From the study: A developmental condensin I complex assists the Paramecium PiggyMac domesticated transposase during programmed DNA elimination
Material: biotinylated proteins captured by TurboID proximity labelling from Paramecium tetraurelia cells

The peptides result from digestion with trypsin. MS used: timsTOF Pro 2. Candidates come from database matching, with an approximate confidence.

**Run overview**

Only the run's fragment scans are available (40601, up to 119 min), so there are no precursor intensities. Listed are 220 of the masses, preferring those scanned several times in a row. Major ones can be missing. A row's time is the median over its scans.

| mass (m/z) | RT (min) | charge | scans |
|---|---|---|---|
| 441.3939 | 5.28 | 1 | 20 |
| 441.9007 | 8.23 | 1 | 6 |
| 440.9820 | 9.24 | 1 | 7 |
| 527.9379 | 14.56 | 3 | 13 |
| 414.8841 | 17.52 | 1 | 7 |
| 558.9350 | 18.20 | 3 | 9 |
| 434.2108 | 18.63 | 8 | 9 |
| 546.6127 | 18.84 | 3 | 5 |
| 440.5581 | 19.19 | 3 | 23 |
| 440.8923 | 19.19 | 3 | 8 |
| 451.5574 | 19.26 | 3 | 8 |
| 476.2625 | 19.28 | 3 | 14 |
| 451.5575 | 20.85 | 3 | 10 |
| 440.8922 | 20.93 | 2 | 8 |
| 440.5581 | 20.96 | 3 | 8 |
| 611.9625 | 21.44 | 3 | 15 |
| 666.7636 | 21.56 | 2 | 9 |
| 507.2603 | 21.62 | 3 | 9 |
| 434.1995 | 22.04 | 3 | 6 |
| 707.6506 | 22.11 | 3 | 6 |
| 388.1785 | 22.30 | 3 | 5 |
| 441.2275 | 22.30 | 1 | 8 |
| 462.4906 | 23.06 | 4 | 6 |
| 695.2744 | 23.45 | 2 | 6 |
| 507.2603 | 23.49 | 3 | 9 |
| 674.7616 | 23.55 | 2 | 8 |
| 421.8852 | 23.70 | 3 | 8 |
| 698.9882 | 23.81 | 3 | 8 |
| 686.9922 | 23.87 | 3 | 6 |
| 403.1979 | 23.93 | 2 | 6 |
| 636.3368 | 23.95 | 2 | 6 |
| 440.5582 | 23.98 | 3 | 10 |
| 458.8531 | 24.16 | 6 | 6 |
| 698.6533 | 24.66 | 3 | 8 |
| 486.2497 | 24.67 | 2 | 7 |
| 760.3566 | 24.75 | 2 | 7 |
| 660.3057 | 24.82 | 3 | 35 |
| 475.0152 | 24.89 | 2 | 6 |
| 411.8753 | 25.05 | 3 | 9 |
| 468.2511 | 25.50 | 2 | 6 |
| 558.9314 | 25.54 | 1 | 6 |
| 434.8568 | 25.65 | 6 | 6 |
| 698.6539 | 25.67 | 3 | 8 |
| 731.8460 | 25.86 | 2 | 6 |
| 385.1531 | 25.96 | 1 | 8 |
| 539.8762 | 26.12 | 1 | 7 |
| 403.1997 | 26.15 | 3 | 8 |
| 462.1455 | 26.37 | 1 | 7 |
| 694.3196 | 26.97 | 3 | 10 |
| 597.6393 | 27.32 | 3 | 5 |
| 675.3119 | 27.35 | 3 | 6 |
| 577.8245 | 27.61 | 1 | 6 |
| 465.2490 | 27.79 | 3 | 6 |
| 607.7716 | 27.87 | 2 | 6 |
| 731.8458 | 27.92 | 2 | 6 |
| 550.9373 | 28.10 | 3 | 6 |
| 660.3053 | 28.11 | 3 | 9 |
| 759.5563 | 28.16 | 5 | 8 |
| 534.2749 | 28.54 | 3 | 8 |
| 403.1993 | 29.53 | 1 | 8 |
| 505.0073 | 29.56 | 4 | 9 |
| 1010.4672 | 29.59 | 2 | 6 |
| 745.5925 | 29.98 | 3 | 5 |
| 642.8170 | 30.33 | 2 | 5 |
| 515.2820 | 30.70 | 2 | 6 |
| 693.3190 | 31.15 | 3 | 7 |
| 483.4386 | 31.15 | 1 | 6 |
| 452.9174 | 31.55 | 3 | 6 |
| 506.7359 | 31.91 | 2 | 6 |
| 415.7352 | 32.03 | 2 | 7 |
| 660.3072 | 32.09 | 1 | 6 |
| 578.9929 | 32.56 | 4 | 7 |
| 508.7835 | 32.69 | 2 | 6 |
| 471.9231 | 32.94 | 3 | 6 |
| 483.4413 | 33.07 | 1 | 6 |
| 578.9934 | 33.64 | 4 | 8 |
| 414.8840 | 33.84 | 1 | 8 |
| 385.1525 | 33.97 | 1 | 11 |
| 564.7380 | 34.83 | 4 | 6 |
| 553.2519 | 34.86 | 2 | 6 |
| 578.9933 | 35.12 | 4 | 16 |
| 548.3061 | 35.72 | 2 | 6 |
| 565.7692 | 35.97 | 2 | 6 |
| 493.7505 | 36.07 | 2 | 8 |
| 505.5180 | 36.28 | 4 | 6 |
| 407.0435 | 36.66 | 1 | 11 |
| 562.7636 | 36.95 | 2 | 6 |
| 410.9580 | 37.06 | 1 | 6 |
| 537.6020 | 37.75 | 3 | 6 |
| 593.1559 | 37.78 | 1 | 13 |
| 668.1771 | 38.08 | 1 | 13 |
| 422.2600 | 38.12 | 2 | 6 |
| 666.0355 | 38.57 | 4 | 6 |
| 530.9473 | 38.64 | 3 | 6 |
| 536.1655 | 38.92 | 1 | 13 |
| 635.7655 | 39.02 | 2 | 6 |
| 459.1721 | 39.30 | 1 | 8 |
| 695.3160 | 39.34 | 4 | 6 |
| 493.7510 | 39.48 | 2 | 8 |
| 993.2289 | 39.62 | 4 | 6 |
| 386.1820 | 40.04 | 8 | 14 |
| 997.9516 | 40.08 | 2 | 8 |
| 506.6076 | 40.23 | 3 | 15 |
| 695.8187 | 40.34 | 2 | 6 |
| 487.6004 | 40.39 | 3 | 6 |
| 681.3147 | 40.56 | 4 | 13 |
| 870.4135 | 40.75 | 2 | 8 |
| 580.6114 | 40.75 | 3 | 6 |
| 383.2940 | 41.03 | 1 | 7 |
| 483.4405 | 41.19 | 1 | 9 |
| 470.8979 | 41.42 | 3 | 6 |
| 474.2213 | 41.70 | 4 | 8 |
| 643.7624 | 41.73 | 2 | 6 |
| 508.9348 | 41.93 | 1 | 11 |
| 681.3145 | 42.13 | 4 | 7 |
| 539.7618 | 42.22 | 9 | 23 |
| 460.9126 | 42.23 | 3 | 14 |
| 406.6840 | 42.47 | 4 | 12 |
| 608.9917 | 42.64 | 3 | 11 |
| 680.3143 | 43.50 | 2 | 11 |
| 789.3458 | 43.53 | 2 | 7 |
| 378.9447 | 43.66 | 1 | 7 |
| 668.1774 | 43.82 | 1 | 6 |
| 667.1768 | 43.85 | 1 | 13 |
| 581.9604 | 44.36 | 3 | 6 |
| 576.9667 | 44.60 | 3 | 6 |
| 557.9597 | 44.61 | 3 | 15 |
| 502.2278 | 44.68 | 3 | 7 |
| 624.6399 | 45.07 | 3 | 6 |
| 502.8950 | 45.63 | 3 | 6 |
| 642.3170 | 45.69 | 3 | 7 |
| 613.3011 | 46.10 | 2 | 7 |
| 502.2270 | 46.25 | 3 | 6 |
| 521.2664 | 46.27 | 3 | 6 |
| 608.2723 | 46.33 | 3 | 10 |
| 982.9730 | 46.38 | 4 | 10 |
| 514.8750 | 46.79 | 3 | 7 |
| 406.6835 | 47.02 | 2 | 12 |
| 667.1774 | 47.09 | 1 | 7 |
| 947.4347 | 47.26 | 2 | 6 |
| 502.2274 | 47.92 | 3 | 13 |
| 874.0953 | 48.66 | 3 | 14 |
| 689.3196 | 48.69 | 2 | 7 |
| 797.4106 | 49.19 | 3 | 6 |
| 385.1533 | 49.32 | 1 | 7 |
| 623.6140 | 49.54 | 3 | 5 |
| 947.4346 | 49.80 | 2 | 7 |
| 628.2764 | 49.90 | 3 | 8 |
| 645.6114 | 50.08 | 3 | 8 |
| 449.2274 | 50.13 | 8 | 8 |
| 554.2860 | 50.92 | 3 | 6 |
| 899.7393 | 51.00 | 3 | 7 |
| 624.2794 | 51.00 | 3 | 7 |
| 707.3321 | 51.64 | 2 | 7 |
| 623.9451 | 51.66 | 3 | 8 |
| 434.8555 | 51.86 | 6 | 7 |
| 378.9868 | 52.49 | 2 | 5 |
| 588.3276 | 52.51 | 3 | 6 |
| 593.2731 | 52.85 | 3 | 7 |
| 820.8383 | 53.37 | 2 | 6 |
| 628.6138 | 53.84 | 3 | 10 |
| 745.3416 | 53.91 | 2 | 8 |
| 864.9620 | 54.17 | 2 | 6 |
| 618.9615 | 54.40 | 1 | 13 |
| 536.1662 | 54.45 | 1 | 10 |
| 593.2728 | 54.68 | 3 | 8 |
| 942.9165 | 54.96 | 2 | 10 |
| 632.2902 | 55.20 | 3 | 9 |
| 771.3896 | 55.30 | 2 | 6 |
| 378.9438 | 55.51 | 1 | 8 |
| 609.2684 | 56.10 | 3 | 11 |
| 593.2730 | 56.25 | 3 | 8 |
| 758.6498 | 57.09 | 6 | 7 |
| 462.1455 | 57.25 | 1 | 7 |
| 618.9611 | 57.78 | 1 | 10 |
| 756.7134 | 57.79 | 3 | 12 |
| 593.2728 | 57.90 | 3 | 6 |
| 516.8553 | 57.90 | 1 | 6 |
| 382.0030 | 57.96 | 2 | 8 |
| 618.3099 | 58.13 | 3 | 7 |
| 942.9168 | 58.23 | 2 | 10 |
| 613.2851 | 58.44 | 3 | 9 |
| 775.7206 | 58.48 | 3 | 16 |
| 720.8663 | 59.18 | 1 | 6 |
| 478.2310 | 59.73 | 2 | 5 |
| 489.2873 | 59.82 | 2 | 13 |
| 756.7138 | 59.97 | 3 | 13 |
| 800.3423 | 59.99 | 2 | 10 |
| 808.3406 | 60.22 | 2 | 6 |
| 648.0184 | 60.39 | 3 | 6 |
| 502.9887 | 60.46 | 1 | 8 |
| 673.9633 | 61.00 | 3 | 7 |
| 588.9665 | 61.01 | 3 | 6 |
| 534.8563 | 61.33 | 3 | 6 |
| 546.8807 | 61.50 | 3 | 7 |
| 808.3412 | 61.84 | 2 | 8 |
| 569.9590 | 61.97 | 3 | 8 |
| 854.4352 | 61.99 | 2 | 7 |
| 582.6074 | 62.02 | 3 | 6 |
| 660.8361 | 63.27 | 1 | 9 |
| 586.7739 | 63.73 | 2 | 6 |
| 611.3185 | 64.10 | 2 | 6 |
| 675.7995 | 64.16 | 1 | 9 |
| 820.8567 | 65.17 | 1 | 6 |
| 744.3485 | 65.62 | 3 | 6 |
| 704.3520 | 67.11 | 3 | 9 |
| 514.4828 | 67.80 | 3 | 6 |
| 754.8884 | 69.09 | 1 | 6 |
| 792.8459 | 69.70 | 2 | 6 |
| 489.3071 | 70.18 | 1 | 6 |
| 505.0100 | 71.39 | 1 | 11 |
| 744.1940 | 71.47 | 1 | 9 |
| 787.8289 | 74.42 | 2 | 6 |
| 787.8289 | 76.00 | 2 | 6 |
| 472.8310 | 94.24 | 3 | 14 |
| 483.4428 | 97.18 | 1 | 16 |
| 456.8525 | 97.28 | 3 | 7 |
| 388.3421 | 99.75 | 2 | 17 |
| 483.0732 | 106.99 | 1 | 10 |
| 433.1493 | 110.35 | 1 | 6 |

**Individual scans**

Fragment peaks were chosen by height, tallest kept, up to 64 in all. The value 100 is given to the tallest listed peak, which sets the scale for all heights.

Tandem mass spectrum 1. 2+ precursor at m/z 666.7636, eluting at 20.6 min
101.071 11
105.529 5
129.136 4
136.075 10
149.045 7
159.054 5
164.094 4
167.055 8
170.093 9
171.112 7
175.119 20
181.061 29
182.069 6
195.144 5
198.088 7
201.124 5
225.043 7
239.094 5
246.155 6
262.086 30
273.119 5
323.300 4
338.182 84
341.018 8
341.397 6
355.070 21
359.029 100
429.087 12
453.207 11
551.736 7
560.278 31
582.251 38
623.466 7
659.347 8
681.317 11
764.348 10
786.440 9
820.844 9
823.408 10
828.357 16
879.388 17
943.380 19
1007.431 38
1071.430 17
Peak identities: y(1) +R 175.119; y(2) +Y 338.182; y(3) +D 453.207; y(4) +E 582.251; y(5) +V 681.317; y(6) +M(ox) 828.357; y(7) +D 943.380; y(8) +Q 1071.430; b(2) +NM(ox) 262.086; y(7)-CH4SO 879.388; b(2)-CH4SO 198.088; Imm-Q 101.071; Imm-Y 136.075
Proposed peptide: NM(ox)QDM(ox)VEDYR
Confidence: 0.99
From: Keratin, type II cytoskeletal 1 (KRT1, P04264, Homo sapiens) (or a close relative), a common contaminant

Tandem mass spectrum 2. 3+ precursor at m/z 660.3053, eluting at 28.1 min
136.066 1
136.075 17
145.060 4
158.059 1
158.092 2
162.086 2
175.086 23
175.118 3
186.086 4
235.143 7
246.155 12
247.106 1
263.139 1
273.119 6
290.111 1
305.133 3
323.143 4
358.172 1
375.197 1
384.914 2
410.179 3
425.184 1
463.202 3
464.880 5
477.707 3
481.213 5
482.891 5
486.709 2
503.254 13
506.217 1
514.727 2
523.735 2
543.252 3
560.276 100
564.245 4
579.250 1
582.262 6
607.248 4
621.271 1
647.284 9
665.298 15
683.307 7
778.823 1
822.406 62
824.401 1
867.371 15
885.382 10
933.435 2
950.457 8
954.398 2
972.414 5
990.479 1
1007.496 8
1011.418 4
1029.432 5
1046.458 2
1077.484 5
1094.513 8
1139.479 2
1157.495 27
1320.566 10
Peak identities: y(1) +R 175.118; y(2) +A 246.155; y(3) +E 375.197; y(5) +GA 503.254; y(6) +G 560.276; y(8) +YV 822.406; y(9) +Q 950.457; y(11) +SG 1094.513; b(2) +NA 186.086; b(3) +H 323.143; b(4) +S 410.179; b(5) +A 481.213; b(6) +T 582.262; b(7) +T 683.307; b(8) +W(ox) 885.382; b(9) +S 972.414; b(9)^2+ 486.709; b(10) +G 1029.432; b(11) +Q 1157.495; b(11)^2+ 579.250; b(12) +Y 1320.566; b(17)^2+ 867.371; y(3)-NH3 358.172; y(6)-NH3 543.252; y(9)-NH3 933.435; y(11)-NH3 1077.484; b(3)-H2O 305.133; b(5)-H2O 463.202; b(6)-H2O 564.245; b(7)-H2O 665.298; b(9)-H2O 954.398; b(9)-H2O^2+ 477.707; b(10)-H2O 1011.418; b(10)-H2O^2+ 506.217; b(11)-H2O 1139.479; a(2) 158.092; int SG 145.060; int YV-CO 235.143; int YV 263.139; int SGQ 273.119; int W(ox)S 290.111; Imm-Y 136.075
Proposed peptide: NAHSATTW(ox)SGQYVGGAEAR
Confidence: 0.90
From: Streptavidin (P22629, Streptomyces avidinii), a common contaminant

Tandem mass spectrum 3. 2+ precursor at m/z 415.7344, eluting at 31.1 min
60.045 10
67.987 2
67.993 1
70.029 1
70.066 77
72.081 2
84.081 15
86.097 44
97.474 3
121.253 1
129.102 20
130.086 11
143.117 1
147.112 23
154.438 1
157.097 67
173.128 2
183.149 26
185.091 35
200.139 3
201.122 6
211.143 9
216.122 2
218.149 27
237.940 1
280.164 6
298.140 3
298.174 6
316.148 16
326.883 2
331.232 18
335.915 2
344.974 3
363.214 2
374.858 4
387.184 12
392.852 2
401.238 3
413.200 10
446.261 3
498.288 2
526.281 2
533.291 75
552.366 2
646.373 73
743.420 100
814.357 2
Peak identities: y(1) +K 147.112; y(2) +A 218.149; y(3) +I 331.232; y(4) +D 446.261; y(5) +S 533.291; y(6) +L 646.373; y(7) +P 743.420; b(2) +SP 185.091; b(3) +L 298.174; y(1)-H2O 129.102; y(1)-NH3 130.086; y(2)-H2O 200.139; y(2)-NH3 201.122; y(7)-H2O^2+ 363.214; b(3)-H2O 280.164; a(1) 60.045; a(2) 157.097; int PL-CO 183.149; int PL 211.143; int LSD-H2O 298.140; int LSD 316.148; int SDIA 387.184; int PLSD 413.200; int PLSDI 526.281; Imm-P 70.066; Imm-K-NH3 84.081; Imm-L/I 86.097
Proposed peptide: SPLSDIAK
Confidence: 0.99
From: Trichocyst matrix protein (GSPATT00028551001, A0BG49)

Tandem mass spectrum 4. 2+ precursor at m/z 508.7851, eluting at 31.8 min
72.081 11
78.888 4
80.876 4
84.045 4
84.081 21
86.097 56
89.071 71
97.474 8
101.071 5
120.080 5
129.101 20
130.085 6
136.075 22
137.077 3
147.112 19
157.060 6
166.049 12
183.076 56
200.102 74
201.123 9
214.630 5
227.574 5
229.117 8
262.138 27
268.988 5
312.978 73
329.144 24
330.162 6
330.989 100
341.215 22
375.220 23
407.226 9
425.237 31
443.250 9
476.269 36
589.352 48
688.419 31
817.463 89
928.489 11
Peak identities: y(1) +K 147.112; y(2) +D 262.138; y(3) +I 375.220; y(4) +T 476.269; y(5) +L 589.352; y(6) +V 688.419; y(7) +E 817.463; b(2) +AQ 200.102; b(3) +E 329.144; y(1)-H2O 129.101; y(1)-NH3 130.085; y(8)-NH3 928.489; b(2)-NH3 183.076; int EV-CO 201.123; int EV 229.117; int TID 330.162; int EVLT 443.250; Imm-V 72.081; Imm-E-H2O 84.045; Imm-K-NH3 84.081; Imm-L/I 86.097; Imm-Q 101.071
Proposed peptide: AQEVLTIDK
Confidence: 0.99
From: Uncharacterized protein (GSPATT00013589001, A0D525)

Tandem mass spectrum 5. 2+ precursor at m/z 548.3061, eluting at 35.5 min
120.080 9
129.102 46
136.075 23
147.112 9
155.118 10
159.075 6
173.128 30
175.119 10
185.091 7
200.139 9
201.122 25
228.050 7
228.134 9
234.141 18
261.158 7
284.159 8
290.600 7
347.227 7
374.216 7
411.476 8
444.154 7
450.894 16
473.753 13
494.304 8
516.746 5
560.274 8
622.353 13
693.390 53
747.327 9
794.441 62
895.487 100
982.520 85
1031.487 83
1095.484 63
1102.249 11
Peak identities: y(1) +K 147.112; y(2) +S 234.141; y(3) +I 347.227; y(5) +QF 622.353; y(6) +A 693.390; y(7) +T 794.441; y(8) +T 895.487; y(9) +S 982.520; b(2) +LS 201.122; y(1)-H2O 129.102; b(3)-H2O 284.159; a(2) 173.128; int FI 261.158; Imm-F 120.080
Proposed peptide: LSTTAQFISK
Confidence: 0.99
From: Trichocyst matrix protein (GSPATT00008351001, A0CM55)

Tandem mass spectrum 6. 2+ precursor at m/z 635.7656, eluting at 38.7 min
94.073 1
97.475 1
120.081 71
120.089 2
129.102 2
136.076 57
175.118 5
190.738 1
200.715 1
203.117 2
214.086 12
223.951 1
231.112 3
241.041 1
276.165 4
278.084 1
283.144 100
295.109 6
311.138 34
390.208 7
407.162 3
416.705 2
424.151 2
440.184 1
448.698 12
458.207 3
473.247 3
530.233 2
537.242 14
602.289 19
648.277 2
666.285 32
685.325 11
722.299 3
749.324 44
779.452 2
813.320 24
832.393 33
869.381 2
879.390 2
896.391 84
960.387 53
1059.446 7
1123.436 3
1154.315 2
Peak identities: y(1) +R 175.118; y(2) +T 276.165; y(3) +N 390.208; y(4) +M(ox) 537.242; y(5) +E 666.285; y(6) +M(ox) 813.320; y(6)^2+ 407.162; y(7) +F 960.387; b(2) +FY 311.138; b(3) +F 458.207; y(4)-CH4SO 473.247; y(5)-CH4SO 602.289; y(5)-H2O 648.277; y(6)-CH4SO 749.324; y(7)-CH4SO 896.391; y(8)-CH4SO 1059.446; a(2) 283.144; int FM(ox) 295.109; int FM(ox)E 424.151; Imm-F 120.081; Imm-Y 136.076
Proposed peptide: FYFM(ox)EM(ox)NTR
Confidence: 0.99
From: Uncharacterized protein (GSPATT00001876001, A0D718)

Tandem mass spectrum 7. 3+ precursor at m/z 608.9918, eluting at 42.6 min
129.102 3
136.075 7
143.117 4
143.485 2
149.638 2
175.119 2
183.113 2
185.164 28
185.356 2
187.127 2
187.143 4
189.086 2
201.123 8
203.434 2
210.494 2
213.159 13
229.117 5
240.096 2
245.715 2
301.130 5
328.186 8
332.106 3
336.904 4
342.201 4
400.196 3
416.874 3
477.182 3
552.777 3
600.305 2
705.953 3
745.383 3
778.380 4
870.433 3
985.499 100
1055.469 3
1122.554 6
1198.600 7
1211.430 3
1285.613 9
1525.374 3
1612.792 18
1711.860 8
Peak identities: y(1) +R 175.119; y(8) 985.499; y(9) +H 1122.554; y(10) +Y 1285.613; y(13) +EVV 1612.792; y(14) +V 1711.860; b(2) +IV 213.159; b(3) +E 342.201; y(7)-H2O 870.433; y(9)-H2O^2+ 552.777; a(2) 185.164; int VE-CO 201.123; int VE 229.117; int VEV 328.186; int VYH 400.196; Imm-Y 136.075
Proposed peptide: IVEVVYHPSNNE(cam)LVR
Confidence: 0.65
Not ruled out: other (prob. 0.35)
From: 40S ribosomal protein S8 (GSPATT00000925001, A0CK95), if the peptide is right

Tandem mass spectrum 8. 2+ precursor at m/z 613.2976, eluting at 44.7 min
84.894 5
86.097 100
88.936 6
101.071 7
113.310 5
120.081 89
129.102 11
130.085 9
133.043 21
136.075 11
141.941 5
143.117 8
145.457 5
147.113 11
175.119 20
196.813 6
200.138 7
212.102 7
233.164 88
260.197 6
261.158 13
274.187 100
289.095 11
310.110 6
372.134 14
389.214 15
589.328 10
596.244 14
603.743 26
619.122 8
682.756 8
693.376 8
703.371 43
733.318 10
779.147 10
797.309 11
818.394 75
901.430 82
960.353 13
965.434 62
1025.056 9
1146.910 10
Peak identities: y(1) +R 175.119; y(2) +V 274.187; y(3) +D 389.214; y(5) +SI 589.328; y(6) +N 703.371; y(7) +D 818.394; y(8) +M(ox) 965.434; b(2) +FL 261.158; y(8)-CH4SO 901.430; a(2) 233.164; Imm-L/I 86.097; Imm-F 120.081
Proposed peptide: FLM(ox)DNSIDVR
Confidence: 0.99
From: Poly [ADP-ribose] polymerase (GSPATT00033484001, A0BYL4)

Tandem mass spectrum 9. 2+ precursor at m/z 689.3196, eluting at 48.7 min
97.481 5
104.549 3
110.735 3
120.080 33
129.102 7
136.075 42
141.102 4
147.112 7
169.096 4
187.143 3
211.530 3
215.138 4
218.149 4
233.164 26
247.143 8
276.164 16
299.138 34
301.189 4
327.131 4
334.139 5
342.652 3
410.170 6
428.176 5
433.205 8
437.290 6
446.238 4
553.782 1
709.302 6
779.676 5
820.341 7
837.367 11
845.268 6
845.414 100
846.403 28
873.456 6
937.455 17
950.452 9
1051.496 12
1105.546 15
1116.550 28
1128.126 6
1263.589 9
Peak identities: y(1) +K 147.112; y(2) +A 218.149; y(6) 709.302; y(7) +Q 837.367; y(8) +I 950.452; y(9) +T 1051.496; b(2) +YY 327.131; b(3) +T 428.176; y(1)-H2O 129.102; y(7)-NH3 820.341; b(3)-H2O 410.170; a(2) 299.138; Imm-F 120.080; Imm-Y 136.075
Proposed peptide: YYTIQFDNDAK
Confidence: 0.99
From: a variant or close relative of Profilin (GSPATT00026934001, A0EH19)

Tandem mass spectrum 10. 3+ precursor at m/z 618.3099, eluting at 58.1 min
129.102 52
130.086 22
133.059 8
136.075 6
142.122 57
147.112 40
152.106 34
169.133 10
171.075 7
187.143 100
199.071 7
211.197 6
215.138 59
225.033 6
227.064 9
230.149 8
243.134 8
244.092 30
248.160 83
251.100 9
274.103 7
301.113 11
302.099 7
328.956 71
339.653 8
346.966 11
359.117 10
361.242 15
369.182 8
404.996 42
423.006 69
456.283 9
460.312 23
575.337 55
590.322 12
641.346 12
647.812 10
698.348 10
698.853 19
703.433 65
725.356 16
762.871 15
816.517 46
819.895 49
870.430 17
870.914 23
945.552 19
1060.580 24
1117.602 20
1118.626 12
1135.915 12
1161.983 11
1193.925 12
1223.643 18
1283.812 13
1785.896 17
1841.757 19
Peak identities: y(1) +K 147.112; y(2) +T 248.160; y(3) +L 361.242; y(4) +V 460.312; y(5) +D 575.337; y(6) +K 703.433; y(7) +I 816.517; y(8) +E 945.552; y(9) +D 1060.580; y(10) +Y 1223.643; y(11)^2+ +D(cam) 698.348; y(13)^2+ +DQ 819.895; b(2) +LT 215.138; y(1)-H2O 129.102; y(1)-NH3 130.086; y(2)-H2O 230.149; a(2) 187.143; int EI 243.134; int DQ 244.092; int QD(cam) 301.113; int IKDV 456.283; Imm-Y 136.075
Proposed peptide: LTDQD(cam)YDEIKDVLTK
Confidence: 0.60
Not ruled out: LTD(cam)QDYDEIKDVLTK (prob. 0.20); LTDQDYD(cam)EIKDVLTK (prob. 0.05)
From: PiggyBac transposable element-derived protein domain-containing protein (GSPATT00012475001, A0D1N4)

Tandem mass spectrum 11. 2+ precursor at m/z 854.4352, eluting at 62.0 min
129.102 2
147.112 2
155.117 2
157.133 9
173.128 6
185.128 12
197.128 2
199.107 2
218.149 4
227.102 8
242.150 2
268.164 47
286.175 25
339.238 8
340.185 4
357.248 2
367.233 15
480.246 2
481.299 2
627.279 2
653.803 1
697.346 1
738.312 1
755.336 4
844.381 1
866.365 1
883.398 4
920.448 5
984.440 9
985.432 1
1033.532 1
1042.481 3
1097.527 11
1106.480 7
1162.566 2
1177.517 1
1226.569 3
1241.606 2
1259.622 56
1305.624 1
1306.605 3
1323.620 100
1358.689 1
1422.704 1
Peak identities: y(1) +K 147.112; y(2) +A 218.149; y(4) +FD 480.246; y(5) +M(ox) 627.279; y(6) +Q 755.336; y(7) +Q 883.398; y(8) +T 984.440; y(9) +L 1097.527; y(10) +E 1226.569; y(11) +P 1323.620; b(2) +AL 185.128; b(3) +T 286.175; y(1)-H2O 129.102; y(6)-NH3 738.312; y(7)-NH3 866.365; y(8)-CH4SO 920.448; y(9)-CH4SO 1033.532; y(10)-CH4SO 1162.566; y(11)-CH4SO 1259.622; y(11)-NH3 1306.605; y(11)-NH3^2+ 653.803; y(12)-CH4SO 1358.689; b(3)-H2O 268.164; b(4)-H2O 367.233; a(2) 157.133; int VP 197.128; int PE-CO 199.107; int PE 227.102; int PEL 340.185; int PELTQQ 697.346
Proposed peptide: ALTVPELTQQM(ox)FDAK
Confidence: 0.99
From: Tubulin beta chain (bPT2, P33188)

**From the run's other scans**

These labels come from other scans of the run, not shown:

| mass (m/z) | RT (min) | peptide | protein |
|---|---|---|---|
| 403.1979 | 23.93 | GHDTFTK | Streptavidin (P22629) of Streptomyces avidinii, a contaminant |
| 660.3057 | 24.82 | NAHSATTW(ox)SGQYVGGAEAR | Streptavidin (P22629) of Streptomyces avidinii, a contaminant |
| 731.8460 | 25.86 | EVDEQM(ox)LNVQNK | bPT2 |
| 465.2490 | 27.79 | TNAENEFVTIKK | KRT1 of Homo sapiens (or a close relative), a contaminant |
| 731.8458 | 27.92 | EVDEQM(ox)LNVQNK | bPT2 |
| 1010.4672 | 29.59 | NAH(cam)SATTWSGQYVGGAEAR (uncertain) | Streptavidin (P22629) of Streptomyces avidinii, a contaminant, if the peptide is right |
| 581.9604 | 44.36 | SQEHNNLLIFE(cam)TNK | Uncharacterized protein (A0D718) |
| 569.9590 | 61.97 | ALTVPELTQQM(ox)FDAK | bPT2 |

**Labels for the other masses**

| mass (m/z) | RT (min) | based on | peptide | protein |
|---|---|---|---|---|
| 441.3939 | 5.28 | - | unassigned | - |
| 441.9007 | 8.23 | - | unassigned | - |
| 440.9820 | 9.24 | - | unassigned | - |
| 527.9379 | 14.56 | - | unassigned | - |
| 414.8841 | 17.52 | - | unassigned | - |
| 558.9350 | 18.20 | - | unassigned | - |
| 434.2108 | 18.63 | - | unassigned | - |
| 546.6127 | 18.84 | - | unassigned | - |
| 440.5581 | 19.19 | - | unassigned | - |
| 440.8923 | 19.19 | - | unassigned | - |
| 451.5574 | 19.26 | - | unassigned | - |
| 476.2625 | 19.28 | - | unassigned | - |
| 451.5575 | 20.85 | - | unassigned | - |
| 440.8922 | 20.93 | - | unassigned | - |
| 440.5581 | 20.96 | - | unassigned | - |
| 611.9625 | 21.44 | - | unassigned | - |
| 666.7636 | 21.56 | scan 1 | NM(ox)QDM(ox)VEDYR | KRT1 of Homo sapiens (or a close relative), a contaminant |
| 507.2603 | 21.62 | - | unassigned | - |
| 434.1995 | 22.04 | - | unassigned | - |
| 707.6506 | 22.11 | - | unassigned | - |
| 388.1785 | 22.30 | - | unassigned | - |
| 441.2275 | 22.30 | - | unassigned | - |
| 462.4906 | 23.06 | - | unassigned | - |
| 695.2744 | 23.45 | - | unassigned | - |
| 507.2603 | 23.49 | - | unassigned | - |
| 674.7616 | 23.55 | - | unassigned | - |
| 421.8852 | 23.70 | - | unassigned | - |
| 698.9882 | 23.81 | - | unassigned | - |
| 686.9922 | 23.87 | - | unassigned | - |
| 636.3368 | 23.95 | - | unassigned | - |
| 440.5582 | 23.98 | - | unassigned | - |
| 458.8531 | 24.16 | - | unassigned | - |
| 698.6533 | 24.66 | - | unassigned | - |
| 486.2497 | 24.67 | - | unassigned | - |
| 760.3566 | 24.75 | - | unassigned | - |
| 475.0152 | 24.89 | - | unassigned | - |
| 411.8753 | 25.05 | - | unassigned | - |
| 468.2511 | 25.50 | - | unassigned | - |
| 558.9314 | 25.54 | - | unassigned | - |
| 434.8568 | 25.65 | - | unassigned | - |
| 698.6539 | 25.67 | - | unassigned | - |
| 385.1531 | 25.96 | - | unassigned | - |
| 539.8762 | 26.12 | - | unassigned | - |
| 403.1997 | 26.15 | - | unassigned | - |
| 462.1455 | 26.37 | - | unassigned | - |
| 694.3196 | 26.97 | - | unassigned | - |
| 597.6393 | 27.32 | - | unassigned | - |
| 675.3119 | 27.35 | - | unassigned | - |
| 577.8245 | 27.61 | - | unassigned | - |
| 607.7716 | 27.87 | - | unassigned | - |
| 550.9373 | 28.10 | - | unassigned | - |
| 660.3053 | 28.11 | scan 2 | NAHSATTW(ox)SGQYVGGAEAR | Streptavidin (P22629) of Streptomyces avidinii, a contaminant |
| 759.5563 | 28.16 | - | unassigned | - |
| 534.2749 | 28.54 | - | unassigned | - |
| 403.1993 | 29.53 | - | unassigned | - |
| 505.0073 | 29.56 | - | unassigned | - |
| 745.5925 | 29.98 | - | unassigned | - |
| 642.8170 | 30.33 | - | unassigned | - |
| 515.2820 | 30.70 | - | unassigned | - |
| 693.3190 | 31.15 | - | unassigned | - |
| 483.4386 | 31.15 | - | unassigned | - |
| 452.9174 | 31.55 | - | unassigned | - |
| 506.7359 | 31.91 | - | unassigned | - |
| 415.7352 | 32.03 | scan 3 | SPLSDIAK | Trichocyst matrix protein (A0BG49) |
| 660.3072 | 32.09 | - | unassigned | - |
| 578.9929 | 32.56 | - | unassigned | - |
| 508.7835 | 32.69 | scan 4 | AQEVLTIDK | Uncharacterized protein (A0D525) |
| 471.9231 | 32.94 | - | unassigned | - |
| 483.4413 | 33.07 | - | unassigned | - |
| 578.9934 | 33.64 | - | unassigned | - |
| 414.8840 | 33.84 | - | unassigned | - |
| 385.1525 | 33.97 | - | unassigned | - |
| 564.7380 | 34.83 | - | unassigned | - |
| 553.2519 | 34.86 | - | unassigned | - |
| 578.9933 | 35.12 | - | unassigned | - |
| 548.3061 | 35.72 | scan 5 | LSTTAQFISK | Trichocyst matrix protein (A0CM55) |
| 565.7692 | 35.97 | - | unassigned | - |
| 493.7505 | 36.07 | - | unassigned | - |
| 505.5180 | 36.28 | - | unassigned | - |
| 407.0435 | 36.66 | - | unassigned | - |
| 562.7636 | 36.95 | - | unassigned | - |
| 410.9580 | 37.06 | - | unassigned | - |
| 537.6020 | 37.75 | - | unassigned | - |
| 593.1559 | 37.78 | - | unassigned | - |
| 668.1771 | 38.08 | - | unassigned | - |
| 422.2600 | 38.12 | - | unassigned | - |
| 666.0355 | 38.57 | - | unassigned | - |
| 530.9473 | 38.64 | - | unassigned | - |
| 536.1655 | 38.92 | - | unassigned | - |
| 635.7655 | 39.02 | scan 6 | FYFM(ox)EM(ox)NTR | Uncharacterized protein (A0D718) |
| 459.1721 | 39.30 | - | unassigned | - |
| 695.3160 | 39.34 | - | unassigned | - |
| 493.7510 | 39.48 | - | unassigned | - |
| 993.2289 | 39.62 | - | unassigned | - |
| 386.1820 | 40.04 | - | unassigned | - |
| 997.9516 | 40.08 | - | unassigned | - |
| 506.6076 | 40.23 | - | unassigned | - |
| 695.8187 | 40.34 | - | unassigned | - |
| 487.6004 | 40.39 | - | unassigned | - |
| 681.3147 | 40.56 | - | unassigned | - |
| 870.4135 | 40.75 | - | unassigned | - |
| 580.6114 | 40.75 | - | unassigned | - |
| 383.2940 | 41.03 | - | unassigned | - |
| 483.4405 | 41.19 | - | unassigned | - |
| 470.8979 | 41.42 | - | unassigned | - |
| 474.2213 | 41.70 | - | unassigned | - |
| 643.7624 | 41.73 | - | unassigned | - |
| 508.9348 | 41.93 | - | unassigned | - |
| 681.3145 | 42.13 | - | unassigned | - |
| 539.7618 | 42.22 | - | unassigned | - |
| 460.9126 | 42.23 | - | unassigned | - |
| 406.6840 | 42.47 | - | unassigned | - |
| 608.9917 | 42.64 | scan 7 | IVEVVYHPSNNE(cam)LVR (uncertain) | 40S ribosomal protein S8 (A0CK95), if the peptide is right |
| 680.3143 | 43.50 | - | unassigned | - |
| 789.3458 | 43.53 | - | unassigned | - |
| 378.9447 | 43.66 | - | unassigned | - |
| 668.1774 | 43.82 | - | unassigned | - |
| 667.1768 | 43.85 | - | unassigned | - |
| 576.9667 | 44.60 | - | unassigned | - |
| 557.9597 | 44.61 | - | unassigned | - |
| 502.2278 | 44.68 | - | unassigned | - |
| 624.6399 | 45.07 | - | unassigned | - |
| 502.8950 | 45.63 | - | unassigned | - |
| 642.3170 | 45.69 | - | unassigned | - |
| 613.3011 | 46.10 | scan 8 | FLM(ox)DNSIDVR | Poly [ADP-ribose] polymerase (A0BYL4) |
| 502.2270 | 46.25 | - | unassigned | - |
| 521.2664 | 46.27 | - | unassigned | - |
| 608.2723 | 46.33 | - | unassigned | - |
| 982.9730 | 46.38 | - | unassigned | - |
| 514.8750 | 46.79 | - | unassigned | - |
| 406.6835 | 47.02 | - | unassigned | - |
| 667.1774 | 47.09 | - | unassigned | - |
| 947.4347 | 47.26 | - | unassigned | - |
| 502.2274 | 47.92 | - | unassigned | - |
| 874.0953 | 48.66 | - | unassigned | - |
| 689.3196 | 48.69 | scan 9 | YYTIQFDNDAK | a variant or close relative of Profilin (A0EH19) |
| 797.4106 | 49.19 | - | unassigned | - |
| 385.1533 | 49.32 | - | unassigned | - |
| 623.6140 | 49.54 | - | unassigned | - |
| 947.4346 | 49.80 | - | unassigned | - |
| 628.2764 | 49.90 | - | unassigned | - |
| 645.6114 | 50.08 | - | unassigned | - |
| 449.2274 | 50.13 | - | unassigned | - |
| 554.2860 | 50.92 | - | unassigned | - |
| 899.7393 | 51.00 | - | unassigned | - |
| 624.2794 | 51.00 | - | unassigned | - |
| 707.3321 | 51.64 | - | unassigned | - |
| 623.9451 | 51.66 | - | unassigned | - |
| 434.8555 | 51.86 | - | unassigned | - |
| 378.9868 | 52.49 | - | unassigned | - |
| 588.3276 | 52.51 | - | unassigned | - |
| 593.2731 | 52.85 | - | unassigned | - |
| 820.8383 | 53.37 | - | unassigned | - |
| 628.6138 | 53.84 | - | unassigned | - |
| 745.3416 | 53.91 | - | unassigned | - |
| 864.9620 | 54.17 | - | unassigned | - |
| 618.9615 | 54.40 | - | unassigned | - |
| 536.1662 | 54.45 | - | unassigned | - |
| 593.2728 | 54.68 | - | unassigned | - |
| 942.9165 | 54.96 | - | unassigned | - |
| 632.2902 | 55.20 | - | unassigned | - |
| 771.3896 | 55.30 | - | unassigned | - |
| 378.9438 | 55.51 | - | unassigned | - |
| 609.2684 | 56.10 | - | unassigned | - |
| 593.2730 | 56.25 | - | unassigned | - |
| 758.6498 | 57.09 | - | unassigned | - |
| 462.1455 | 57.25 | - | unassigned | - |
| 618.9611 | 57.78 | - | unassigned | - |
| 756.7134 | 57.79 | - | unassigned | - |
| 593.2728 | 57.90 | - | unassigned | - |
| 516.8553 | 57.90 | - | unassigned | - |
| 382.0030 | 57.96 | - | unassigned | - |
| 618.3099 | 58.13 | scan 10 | LTDQD(cam)YDEIKDVLTK (site uncertain) | PiggyBac transposable element-derived protein domain-containing protein (A0D1N4) |
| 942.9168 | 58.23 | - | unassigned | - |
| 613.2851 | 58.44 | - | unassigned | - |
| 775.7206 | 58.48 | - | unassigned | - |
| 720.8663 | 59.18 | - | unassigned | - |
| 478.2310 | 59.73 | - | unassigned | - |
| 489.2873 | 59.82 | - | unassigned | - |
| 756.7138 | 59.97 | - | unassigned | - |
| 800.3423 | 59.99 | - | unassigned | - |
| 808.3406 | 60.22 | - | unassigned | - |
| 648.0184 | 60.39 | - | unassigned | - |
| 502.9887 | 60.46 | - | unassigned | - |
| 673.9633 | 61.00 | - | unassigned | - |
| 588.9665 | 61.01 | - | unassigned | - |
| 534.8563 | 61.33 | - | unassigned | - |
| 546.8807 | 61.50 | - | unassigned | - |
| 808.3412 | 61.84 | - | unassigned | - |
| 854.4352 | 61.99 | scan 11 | ALTVPELTQQM(ox)FDAK | bPT2 |
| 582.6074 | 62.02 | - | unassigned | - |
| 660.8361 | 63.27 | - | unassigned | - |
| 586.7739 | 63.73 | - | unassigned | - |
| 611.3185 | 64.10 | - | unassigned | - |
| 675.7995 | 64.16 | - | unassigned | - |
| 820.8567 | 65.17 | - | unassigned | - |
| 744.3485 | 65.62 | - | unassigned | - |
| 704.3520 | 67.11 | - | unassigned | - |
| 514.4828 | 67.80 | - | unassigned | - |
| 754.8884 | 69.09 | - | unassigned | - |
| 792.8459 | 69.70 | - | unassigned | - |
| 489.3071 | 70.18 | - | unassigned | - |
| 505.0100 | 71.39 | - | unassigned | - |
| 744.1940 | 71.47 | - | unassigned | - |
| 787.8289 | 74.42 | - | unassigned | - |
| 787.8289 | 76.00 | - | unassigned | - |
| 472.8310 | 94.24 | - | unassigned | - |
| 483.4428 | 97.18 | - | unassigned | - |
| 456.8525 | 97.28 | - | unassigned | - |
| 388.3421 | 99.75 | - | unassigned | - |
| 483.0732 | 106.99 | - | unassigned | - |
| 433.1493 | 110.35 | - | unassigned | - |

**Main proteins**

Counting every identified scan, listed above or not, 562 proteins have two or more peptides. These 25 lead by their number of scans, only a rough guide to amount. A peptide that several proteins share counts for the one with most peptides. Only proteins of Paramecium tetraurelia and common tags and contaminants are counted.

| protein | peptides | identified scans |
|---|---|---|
| PiggyBac transposable element-derived protein domain-containing protein (GSPATT00012475001, A0D1N4) | 39 | 140 |
| Streptavidin (P22629, Streptomyces avidinii), a common contaminant | 11 | 66 |
| Uncharacterized protein (GSPATT00001876001, A0D718) | 29 | 64 |
| Bifunctional ligase/repressor BirA (birA, P06709, Escherichia coli), a common contaminant | 11 | 37 |
| RNA helicase (GSPATT00013345001, A0D4B2) | 26 | 35 |
| Keratin, type II cytoskeletal 1 (KRT1, P04264, Homo sapiens), a common contaminant | 21 | 34 |
| BDBT FKBP like N-terminal domain-containing protein (GSPATT00002579001, A0DQ62) | 18 | 34 |
| 51A surface protein (Q94710) | 27 | 32 |
| Histidine kinase/HSP90-like ATPase domain-containing protein (GSPATT00027802001, A0BE04) | 22 | 27 |
| Tr-type G domain-containing protein (GSPATT00037624001, A0CEH0) | 22 | 26 |
| Chromosome undetermined scaffold_48, whole genome shotgun sequence (GSPATT00016207001, Q6PRD4) | 13 | 25 |
| Tubulin beta chain (bPT2, P33188) | 13 | 23 |
| Uncharacterized protein (GSPATT00027785001, A0BDY7) | 15 | 22 |
| 40S ribosomal protein S3 (GSPATT00020144001, A0DTU4) | 14 | 19 |
| Chromosome undetermined scaffold_33, whole genome shotgun sequence (Hsp70Pt01, Q3SD87) | 13 | 19 |
| SH2 domain-containing protein (GSPATT00016879001, A0DHH5) | 12 | 19 |
| Keratin, type I cytoskeletal 9 (KRT9, P35527, Homo sapiens), a common contaminant | 10 | 18 |
| Trypsin (P00761, Sus scrofa), a common contaminant | 3 | 17 |
| Keratin, type I cytoskeletal 10 (KRT10, P13645, Homo sapiens), a common contaminant | 15 | 16 |
| Tubulin alpha chain (alphaPT2, Q94713) | 8 | 16 |
| PiggyBac transposable element-derived protein domain-containing protein (GSPATT00018551001, A0DMT0) | 14 | 15 |
| Small ribosomal subunit protein eS1 (GSPATT00035275001, A0C5S9) | 14 | 15 |
| PiggyBac transposable element-derived protein domain-containing protein (GSPATT00016627001, A0DFJ7) | 13 | 15 |
| Condensin complex subunit 1 C-terminal domain-containing protein (GSPATT00015029001, A0DAQ5) | 14 | 14 |
| Uncharacterized protein (GSPATT00039279001, A0D5H9) | 13 | 14 |